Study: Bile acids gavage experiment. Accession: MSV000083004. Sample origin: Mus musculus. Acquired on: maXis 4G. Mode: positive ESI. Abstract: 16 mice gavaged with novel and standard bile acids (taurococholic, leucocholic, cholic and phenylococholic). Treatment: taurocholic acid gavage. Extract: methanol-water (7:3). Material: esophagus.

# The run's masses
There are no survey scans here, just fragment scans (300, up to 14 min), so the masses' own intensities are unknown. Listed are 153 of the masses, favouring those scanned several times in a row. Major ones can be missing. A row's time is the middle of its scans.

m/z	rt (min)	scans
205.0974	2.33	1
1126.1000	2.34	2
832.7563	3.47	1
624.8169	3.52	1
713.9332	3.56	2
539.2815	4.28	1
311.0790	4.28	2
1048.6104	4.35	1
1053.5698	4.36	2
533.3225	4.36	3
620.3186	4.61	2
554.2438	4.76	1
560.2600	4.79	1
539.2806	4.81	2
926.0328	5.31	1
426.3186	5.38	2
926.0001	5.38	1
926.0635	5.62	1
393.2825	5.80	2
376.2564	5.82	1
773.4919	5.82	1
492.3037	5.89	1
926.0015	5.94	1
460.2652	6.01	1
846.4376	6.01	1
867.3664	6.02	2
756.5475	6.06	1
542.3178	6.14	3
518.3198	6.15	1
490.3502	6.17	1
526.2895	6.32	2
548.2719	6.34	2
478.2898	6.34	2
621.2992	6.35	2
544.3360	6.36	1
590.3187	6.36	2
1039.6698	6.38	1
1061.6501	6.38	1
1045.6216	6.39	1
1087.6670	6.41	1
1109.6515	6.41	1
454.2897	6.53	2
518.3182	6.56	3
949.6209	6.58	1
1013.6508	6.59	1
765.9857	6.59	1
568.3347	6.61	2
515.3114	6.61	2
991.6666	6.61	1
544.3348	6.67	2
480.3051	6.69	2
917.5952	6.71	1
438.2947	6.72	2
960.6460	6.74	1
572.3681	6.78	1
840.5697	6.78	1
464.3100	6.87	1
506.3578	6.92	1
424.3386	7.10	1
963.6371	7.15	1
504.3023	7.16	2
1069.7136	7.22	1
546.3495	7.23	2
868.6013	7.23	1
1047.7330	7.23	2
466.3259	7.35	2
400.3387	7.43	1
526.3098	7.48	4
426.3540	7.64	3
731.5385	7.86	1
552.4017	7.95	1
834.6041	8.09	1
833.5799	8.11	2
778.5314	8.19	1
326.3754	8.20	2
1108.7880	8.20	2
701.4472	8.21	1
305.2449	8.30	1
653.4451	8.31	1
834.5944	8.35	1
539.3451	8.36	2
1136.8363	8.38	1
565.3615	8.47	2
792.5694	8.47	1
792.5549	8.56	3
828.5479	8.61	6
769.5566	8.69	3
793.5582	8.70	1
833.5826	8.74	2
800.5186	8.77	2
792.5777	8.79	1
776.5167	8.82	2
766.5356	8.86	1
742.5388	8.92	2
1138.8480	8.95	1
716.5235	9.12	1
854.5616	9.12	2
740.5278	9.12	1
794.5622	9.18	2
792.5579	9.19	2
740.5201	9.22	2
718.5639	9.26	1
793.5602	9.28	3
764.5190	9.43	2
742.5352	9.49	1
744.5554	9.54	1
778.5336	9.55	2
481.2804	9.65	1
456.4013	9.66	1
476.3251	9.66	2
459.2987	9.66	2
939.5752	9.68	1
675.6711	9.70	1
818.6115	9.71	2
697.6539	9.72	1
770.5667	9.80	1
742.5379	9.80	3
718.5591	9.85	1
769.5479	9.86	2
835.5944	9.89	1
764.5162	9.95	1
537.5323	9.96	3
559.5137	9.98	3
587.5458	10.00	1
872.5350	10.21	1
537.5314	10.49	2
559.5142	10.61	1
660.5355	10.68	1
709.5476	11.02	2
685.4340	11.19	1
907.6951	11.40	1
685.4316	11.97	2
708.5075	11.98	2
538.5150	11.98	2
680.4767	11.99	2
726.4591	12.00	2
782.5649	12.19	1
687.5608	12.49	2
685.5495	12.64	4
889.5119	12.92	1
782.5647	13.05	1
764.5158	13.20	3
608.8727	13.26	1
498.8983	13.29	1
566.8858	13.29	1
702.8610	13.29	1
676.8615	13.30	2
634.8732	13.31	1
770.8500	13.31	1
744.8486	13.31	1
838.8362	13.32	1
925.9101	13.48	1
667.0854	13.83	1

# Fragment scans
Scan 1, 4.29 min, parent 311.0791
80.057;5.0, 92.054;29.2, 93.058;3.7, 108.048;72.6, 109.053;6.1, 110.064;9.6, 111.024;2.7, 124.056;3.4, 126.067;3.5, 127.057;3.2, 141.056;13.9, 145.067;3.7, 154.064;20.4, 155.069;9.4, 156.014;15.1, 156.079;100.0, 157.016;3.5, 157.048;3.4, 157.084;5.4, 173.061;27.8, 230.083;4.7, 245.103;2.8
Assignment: Neutral formula C12H14N4O4S ([M+H]+); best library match Sulfadimethoxine, SMILES COc1cc(NS(=O)(=O)c2ccc(N)cc2)nc(OC)n1. The isomer Sulfadoxine (COc1ncnc(NS(=O)(=O)c2ccc(N)cc2)c1OC) fits about as well.
Fragment ions: 92.054 C3H10NS+; 108.048 C3H10NOS+; 126.067 C5H8N3O+; 141.056 C7H9O3+; 245.103 C12H13N4O2+ (H2O2S lost)

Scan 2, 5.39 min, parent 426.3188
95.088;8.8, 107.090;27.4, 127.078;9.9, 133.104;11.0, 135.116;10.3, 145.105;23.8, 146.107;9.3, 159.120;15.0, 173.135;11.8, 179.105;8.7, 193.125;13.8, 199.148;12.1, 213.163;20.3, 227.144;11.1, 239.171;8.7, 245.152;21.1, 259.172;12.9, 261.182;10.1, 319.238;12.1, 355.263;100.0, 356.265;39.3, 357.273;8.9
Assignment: Likely cholic acid, CC(CCC(=O)O)C1CCC2C3C(O)CC4CC(O)CCC4(C)C3CC(O)C12C or a close isomer (C24H40O5, [M+NH4]+). Some main peaks are unassigned, so the spectrum may be mixed.

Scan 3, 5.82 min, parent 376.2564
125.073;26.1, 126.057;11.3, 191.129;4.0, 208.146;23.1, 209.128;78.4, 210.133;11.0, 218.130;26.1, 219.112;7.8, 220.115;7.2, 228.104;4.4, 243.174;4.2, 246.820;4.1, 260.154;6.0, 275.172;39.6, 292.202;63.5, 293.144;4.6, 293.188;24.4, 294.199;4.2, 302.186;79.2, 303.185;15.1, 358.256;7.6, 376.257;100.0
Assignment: Tentatively CC(C)(C)C(=O)Nc1cc(NC(=O)C(C)(C)C)cc(NC(=O)C(C)(C)C)c1 (C21H33N3O3, [M+H]+). Likely class: Benzene and substituted derivatives.
Chance of each structure for C21H33N3O3 [M+H]+: 0.69 CC(C)(C)C(=O)Nc1cc(NC(=O)C(C)(C)C)cc(NC(=O)C(C)(C)C)c1; 0.31 something else
Fragment ions: 209.128 C11H17N2O2+; 218.130 C12H16N3O+; 219.112 C12H15N2O2+; 243.174 C17H23O+; 292.202 C16H26N3O2+ (C5H8O lost); 302.186 C17H24N3O2+ (C4H10O lost); 303.185 C18H25NO3+•; 376.257 C21H34N3O3+ (precursor)

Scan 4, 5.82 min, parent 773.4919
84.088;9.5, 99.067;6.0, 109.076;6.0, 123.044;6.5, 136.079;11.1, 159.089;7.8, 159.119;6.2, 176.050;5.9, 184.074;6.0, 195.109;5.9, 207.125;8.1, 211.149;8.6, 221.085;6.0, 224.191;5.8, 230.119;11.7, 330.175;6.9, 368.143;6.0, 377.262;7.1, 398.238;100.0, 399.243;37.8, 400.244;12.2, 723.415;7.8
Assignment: Elutes with scan 3, and the two masses fit one molecule, C21H33N3O3, as [M+H]+ there and [2M+Na]+ here. Tentatively CC(C)(C)C(=O)Nc1cc(NC(=O)C(C)(C)C)cc(NC(=O)C(C)(C)C)c1 (C21H33N3O3, [2M+Na]+). This ion alone may not settle the call.
Fragment ions: 109.076 C6H9N2+; 123.044 C7H7O2+; 195.109 C5H15N4O4+; 207.125 C10H15N4O+; 211.149 C16H19+; 221.085 C4H14N4NaO5+; 230.119 C14H16NO2+

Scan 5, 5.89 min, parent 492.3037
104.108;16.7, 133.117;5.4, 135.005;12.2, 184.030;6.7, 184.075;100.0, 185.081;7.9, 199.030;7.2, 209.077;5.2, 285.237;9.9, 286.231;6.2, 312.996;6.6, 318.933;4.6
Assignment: lysophosphatidylcholine; LPC 16:2; C24H46NO7P; [M+H]+. The chain is known only by its carbons and double bonds.
Fragment ions: 104.108 C5H14NO+

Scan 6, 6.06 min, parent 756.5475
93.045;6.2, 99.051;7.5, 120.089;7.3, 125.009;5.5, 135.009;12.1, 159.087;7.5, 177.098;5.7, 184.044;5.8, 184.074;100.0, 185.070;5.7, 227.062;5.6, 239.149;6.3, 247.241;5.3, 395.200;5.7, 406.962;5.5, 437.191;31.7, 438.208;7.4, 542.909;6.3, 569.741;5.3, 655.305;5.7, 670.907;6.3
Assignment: Lipid: PC 34:3 (C42H78NO8P, [M+H]+). Only the total of carbons and double bonds is known.
Fragment ions: 247.241 C18H31+

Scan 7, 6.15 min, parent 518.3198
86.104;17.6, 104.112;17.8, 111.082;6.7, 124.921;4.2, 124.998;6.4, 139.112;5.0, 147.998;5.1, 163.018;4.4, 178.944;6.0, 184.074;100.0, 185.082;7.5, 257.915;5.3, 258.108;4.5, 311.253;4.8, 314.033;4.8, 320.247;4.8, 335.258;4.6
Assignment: A weak lead: LPC 18:3, C26H48NO7P, [M+H]+. This scan alone may not settle the call.
Fragment ions: 139.112 C9H15O+; 185.082 C9H13O4+; 258.108 C8H21NO6P+; 335.258 C21H35O3+

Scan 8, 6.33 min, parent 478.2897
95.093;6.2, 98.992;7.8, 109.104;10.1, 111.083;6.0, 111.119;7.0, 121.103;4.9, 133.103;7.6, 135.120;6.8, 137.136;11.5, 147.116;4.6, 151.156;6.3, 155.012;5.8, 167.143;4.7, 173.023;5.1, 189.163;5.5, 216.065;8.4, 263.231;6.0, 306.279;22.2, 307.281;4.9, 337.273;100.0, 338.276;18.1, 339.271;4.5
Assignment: LPE 18:2, C23H44NO7P, [M+H]+; lysophosphatidylethanolamine by its class-specific fragments. Double-bond position and branching are not determined.
Fragment ions: 147.116 C11H15+; 167.143 C11H19O+; 189.163 C14H21+; 306.279 C20H36NO+; 337.273 C21H37O3+

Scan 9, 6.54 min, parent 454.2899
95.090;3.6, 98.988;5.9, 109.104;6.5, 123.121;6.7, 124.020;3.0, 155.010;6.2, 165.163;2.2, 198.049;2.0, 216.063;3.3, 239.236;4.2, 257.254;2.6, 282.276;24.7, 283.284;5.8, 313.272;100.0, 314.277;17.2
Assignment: Level 3: LPE 16:0 | C21H44NO7P | [M+H]+.
Fragment ions: 155.010 C3H8O5P+; 239.236 C16H31O+; 313.272 C19H37O3+

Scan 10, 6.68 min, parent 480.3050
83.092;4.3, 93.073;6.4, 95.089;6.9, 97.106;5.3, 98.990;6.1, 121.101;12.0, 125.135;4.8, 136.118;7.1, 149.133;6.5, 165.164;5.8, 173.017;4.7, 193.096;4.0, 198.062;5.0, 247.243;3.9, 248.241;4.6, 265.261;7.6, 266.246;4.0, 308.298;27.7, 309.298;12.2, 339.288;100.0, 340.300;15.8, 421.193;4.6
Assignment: Level 3: LPE 18:1 | C23H46NO7P | [M+H]+.
Fragment ions: 121.101 C9H13+; 149.133 C11H17+; 165.164 C12H21+; 339.288 C21H39O3+

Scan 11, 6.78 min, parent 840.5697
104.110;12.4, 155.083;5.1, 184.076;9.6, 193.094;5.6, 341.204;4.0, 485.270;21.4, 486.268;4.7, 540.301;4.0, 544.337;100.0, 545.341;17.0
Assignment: A weak lead: PC 36:2;O2, C44H84NO10P, [M+Na]+. This ion alone may not settle the call.

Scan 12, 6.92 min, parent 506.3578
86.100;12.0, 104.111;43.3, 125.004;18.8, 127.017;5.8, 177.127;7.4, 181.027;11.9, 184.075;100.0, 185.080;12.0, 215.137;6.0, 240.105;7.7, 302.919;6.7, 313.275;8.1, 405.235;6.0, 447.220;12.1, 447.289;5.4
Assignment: Lipid LPC O-18:2 (C26H52NO6P, [M+H]+); chains and positions are not fixed.
Fragment ions: 127.017 C2H8O4P+; 177.127 C12H17O+; 181.027 C5H10O5P+; 313.275 C19H37O3+; 447.289 C23H44O6P+ (C3H9N lost)

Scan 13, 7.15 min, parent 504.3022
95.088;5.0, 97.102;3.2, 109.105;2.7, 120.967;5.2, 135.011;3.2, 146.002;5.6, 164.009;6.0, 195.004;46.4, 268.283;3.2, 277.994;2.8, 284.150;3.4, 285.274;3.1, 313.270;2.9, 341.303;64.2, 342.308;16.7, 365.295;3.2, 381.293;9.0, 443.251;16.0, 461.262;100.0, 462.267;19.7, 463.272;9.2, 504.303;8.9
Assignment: Tentative: LPE 18:0 (C23H48NO7P, [M+Na]+). Branching and the place of the chain on the backbone are not determined.
Fragment ions: 97.102 C7H13+; 164.009 C2H8NNaO4P+; 341.303 C21H41O3+; 443.251 C21H41NaO6P+ (C2H7NO lost); 461.262 C21H43NaO7P+ (C2H5N lost); 504.303 C23H48NNaO7P+ (precursor)

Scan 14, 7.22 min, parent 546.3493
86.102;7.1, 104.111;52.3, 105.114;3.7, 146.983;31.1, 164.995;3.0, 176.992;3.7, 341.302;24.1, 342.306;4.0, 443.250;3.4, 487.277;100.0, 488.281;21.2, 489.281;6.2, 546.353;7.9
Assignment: LPC 18:0, C26H54NO7P, [M+Na]+ (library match).
Fragment ions: 176.992 C3H7NaO5P+; 487.277 C23H45NaO7P+ (C3H9N lost); 546.353 C26H54NNaO7P+ (precursor)

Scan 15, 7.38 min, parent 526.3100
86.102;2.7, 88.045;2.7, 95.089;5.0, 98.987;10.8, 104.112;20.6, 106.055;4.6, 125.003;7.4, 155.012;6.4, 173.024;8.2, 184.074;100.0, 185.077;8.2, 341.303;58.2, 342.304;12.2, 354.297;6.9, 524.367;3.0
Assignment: A weak lead: LPS 18:0, C24H48NO9P, [M+H]+.
Fragment ions: 341.303 C21H41O3+

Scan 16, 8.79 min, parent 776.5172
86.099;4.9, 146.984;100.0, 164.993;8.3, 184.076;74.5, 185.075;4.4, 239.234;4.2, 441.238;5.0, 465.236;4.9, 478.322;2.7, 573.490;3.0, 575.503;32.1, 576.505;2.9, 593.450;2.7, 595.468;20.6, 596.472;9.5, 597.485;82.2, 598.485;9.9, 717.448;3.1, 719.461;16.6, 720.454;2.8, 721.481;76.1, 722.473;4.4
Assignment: A weak lead: PC 36:7, C44H74NO8P, [M+H]+.
Fragment ions: 146.984 C4H4O4P+; 441.238 C23H38O6P+; 575.503 C37H67O4+; 719.461 C41H68O8P+ (C3H7N lost); 721.481 C41H70O8P+ (C3H5N lost); 722.473 C40H69NO8P+ (C4H6 lost)

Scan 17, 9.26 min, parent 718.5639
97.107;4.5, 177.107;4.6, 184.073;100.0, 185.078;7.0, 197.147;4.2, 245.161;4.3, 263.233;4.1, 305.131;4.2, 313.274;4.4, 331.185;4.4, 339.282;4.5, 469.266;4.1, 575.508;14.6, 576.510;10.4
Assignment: A weak lead: PC O-32:1, C40H80NO7P, [M+H]+. This scan alone may not settle the call.
Fragment ions: 313.274 C19H37O3+; 575.508 C37H67O4+; 576.510 C33H71NO4P+

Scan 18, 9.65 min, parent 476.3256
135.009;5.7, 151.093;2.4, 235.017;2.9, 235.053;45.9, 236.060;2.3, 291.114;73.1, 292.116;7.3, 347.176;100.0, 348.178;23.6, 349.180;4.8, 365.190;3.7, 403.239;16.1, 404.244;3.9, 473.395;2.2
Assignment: Tentatively bis(2,4-ditert-butylphenyl) hydrogen phosphite, CC(C)(C)c1ccc(OP(O)Oc2ccc(C(C)(C)C)cc2C(C)(C)C)c(C(C)(C)C)c1 (C28H43O3P, [M+NH4]+).
Chance of each structure for C28H43O3P [M+NH4]+: 0.57 bis(2,4-ditert-butylphenyl) hydrogen phosphite, CC(C)(C)c1ccc(OP(O)Oc2ccc(C(C)(C)C)cc2C(C)(C)C)c(C(C)(C)C)c1; 0.43 something else
Fragment ions: 291.114 C16H20O3P+; 347.176 C20H28O3P+; 403.239 C24H36O3P+ (C4H11N lost)

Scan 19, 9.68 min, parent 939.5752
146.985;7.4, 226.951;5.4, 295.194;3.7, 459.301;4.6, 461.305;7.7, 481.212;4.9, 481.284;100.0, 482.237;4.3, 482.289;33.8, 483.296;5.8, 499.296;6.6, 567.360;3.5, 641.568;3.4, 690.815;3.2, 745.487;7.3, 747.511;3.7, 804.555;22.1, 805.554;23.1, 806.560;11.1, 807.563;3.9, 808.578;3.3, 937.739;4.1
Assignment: Elutes with scan 18, and the two masses fit one molecule, C28H43O3P, as [M+NH4]+ there and [2M+Na]+ here. Tentatively bis(2,4-ditert-butylphenyl) hydrogen phosphite, CC(C)(C)c1ccc(OP(O)Oc2ccc(C(C)(C)C)cc2C(C)(C)C)c(C(C)(C)C)c1 (C28H43O3P, [2M+Na]+). This ion alone may not settle the call.

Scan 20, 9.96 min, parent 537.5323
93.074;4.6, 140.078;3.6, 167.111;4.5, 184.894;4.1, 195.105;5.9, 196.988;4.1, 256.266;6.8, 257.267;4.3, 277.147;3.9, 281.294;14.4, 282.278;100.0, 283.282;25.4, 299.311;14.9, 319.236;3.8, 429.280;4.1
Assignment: Tentatively N-[2-(hexadecanoylamino)ethyl]hexadecanamide, CCCCCCCCCCCCCCCC(=O)NCCNC(=O)CCCCCCCCCCCCCCC or a related isomer (C34H68N2O2, [M+H]+). This scan alone may not settle the call.
Fragment ions: 281.294 C18H37N2+; 282.278 C18H36NO+

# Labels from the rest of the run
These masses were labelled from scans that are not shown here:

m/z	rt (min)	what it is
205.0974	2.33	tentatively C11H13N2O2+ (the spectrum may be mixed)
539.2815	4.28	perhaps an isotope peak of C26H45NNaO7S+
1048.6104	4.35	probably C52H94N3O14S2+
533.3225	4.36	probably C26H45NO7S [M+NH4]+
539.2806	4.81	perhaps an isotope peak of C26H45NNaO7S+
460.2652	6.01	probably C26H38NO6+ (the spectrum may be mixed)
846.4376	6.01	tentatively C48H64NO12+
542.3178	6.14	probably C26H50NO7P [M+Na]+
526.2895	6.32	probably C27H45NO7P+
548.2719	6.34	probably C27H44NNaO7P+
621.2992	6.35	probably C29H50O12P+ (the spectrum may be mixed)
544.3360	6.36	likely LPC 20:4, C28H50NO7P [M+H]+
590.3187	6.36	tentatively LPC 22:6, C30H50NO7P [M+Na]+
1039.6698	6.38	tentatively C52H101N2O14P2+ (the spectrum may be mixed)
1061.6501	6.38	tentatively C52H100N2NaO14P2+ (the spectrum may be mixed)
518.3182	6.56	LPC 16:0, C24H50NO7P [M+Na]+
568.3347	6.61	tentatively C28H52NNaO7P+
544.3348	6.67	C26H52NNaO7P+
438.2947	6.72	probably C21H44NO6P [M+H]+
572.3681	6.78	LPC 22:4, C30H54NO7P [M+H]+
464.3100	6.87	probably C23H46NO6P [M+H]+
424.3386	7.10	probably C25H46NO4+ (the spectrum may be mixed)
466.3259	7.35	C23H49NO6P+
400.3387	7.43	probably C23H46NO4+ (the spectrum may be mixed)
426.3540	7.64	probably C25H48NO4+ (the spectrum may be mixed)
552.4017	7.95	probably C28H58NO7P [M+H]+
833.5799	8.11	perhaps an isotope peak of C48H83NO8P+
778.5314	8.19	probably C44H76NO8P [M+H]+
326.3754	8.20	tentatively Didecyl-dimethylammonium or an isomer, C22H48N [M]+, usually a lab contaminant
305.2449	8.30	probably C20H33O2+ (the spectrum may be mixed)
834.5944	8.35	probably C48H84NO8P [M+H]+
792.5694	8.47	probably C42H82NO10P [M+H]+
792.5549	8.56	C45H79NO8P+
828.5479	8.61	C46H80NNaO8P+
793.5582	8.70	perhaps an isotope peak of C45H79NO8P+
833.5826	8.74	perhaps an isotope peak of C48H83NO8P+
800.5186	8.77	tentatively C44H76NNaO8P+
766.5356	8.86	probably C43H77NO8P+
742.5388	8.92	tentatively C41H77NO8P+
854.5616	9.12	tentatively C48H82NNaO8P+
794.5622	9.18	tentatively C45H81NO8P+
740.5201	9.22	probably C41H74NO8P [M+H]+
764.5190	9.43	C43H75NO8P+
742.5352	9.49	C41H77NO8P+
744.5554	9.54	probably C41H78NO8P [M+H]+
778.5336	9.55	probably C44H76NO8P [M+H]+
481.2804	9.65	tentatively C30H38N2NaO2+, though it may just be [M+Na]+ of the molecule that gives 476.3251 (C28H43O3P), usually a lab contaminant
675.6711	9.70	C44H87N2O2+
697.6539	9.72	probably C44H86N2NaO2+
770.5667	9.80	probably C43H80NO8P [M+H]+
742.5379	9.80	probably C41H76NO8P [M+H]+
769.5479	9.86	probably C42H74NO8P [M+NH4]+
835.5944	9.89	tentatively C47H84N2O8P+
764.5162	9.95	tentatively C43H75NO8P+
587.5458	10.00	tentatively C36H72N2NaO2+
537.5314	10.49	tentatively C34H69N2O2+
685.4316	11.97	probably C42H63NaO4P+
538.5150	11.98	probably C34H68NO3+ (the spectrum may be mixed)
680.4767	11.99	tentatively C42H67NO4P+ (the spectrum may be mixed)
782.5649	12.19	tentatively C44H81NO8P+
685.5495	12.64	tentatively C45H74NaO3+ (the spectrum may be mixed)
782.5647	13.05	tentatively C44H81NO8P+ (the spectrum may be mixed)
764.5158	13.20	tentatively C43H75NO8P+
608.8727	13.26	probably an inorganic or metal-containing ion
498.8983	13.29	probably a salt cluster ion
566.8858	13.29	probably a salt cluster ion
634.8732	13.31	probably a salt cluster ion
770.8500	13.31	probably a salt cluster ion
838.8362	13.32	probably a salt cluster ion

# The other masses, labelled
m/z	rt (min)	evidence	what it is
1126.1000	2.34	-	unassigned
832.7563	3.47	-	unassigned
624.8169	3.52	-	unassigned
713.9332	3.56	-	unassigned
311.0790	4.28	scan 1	putatively Sulfadimethoxine or an isomer, C12H14N4O4S [M+H]+, often an added standard
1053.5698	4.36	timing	probably [2M+Na]+ of the molecule that gives 533.3225 (C26H45NO7S)
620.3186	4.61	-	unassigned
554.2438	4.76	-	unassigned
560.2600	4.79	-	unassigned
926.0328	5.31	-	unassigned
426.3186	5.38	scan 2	likely cholic acid or an isomer, C24H40O5 [M+NH4]+ (the spectrum may be mixed)
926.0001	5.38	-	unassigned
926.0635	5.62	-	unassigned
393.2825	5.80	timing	probably [M+NH4]+ of the molecule that gives 376.2564 (C21H33N3O3), usually a lab contaminant
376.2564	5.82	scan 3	tentatively CC(C)(C)C(=O)Nc1cc(NC(=O)C(C)(C)C)cc(NC(=O)C(C)(C)C)c1, C21H33N3O3 [M+H]+, usually a lab contaminant
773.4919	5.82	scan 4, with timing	probably [2M+Na]+ of the molecule that gives 376.2564 (C21H33N3O3), usually a lab contaminant
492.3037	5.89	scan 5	LPC 16:2, C24H46NO7P [M+H]+
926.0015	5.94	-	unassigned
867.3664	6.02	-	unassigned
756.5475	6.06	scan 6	PC 34:3, C42H78NO8P [M+H]+
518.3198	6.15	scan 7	tentatively LPC 18:3, C26H48NO7P [M+H]+
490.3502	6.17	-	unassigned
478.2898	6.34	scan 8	LPE 18:2, C23H44NO7P [M+H]+
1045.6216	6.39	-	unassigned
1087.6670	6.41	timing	probably [2M+H]+ of the molecule that gives 544.3360 (likely LPC 20:4)
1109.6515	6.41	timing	probably [2M+Na]+ of the molecule that gives 544.3360 (likely LPC 20:4)
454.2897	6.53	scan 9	LPE 16:0, C21H44NO7P [M+H]+
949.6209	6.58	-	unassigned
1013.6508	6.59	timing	probably [2M+Na]+ of the molecule that gives 518.3182 (LPC 16:0)
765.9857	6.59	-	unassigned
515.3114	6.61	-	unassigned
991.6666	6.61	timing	probably [2M+H]+ of the molecule that gives 518.3182 (LPC 16:0)
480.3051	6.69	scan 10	LPE 18:1, C23H46NO7P [M+H]+
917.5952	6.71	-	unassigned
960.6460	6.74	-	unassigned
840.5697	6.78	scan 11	tentatively PC 36:2;O2, C44H84NO10P [M+Na]+
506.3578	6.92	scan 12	LPC O-18:2, C26H52NO6P [M+H]+
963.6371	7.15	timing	probably [2M+H]+ of the molecule that gives 504.3023 (tentatively LPE 18:0 or an isomer)
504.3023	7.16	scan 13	tentatively LPE 18:0 or an isomer, C23H48NO7P [M+Na]+
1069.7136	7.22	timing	probably [2M+Na]+ of the molecule that gives 546.3495 (putatively LPC 18:0)
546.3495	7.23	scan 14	putatively LPC 18:0, C26H54NO7P [M+Na]+
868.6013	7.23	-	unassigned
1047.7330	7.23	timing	probably [2M+H]+ of the molecule that gives 546.3495 (putatively LPC 18:0)
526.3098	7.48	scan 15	tentatively LPS 18:0, C24H48NO9P [M+H]+
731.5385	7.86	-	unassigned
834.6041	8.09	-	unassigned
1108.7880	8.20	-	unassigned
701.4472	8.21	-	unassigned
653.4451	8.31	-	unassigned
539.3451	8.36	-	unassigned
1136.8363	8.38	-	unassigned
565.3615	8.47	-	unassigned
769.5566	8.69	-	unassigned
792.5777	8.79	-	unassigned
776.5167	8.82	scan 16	tentatively PC 36:7, C44H74NO8P [M+H]+
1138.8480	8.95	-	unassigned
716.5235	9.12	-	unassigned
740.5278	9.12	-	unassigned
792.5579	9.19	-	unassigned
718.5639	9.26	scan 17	tentatively PC O-32:1, C40H80NO7P [M+H]+
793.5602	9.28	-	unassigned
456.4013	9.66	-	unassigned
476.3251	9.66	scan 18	tentatively bis(2,4-ditert-butylphenyl) hydrogen phosphite, C28H43O3P [M+NH4]+, usually a lab contaminant
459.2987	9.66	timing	probably [M+H]+ of the molecule that gives 476.3251 (C28H43O3P), usually a lab contaminant
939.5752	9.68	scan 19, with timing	probably [2M+Na]+ of the molecule that gives 476.3251 (C28H43O3P), usually a lab contaminant
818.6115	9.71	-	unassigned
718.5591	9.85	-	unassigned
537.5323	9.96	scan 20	tentatively N-[2-(hexadecanoylamino)ethyl]hexadecanamide or an isomer, C34H68N2O2 [M+H]+, usually a lab contaminant
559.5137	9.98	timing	probably [M+Na]+ of the molecule that gives 537.5323 (tentatively N-[2-(hexadecanoylamino)ethyl]hexadecanamide or an isomer), usually a lab contaminant
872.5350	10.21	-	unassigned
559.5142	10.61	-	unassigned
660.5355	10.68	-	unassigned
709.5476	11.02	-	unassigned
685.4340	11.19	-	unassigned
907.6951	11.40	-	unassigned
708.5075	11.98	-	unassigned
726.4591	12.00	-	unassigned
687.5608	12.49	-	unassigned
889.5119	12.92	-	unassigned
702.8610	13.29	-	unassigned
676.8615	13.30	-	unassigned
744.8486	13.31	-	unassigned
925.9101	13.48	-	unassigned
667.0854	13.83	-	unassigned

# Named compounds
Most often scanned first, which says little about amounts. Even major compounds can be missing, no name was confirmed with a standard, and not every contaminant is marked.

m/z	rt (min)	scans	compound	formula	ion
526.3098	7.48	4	tentatively LPS 18:0	C24H48NO9P	[M+H]+
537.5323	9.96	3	tentatively N-[2-(hexadecanoylamino)ethyl]hexadecanamide or an isomer, usually a lab contaminant	C34H68N2O2	[M+H]+
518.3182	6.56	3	LPC 16:0	C24H50NO7P	[M+Na]+
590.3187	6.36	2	tentatively LPC 22:6	C30H50NO7P	[M+Na]+
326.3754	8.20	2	tentatively Didecyl-dimethylammonium or an isomer, usually a lab contaminant	C22H48N	[M]+
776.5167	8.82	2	tentatively PC 36:7	C44H74NO8P	[M+H]+
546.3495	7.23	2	putatively LPC 18:0	C26H54NO7P	[M+Na]+
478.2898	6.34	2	LPE 18:2	C23H44NO7P	[M+H]+
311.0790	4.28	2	putatively Sulfadimethoxine or an isomer, often an added standard	C12H14N4O4S	[M+H]+
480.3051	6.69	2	LPE 18:1	C23H46NO7P	[M+H]+
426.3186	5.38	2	likely cholic acid or an isomer (the spectrum may be mixed)	C24H40O5	[M+NH4]+
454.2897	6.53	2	LPE 16:0	C21H44NO7P	[M+H]+
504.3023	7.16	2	tentatively LPE 18:0 or an isomer	C23H48NO7P	[M+Na]+
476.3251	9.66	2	tentatively bis(2,4-ditert-butylphenyl) hydrogen phosphite, usually a lab contaminant	C28H43O3P	[M+NH4]+
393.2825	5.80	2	tentatively CC(C)(C)C(=O)Nc1cc(NC(=O)C(C)(C)C)cc(NC(=O)C(C)(C)C)c1, usually a lab contaminant	C21H33N3O3	probably [M+NH4]+
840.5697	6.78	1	tentatively PC 36:2;O2	C44H84NO10P	[M+Na]+
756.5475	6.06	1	PC 34:3	C42H78NO8P	[M+H]+
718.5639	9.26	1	tentatively PC O-32:1	C40H80NO7P	[M+H]+
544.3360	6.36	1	likely LPC 20:4	C28H50NO7P	[M+H]+
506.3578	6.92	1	LPC O-18:2	C26H52NO6P	[M+H]+
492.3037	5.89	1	LPC 16:2	C24H46NO7P	[M+H]+
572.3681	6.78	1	LPC 22:4	C30H54NO7P	[M+H]+
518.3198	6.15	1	tentatively LPC 18:3	C26H48NO7P	[M+H]+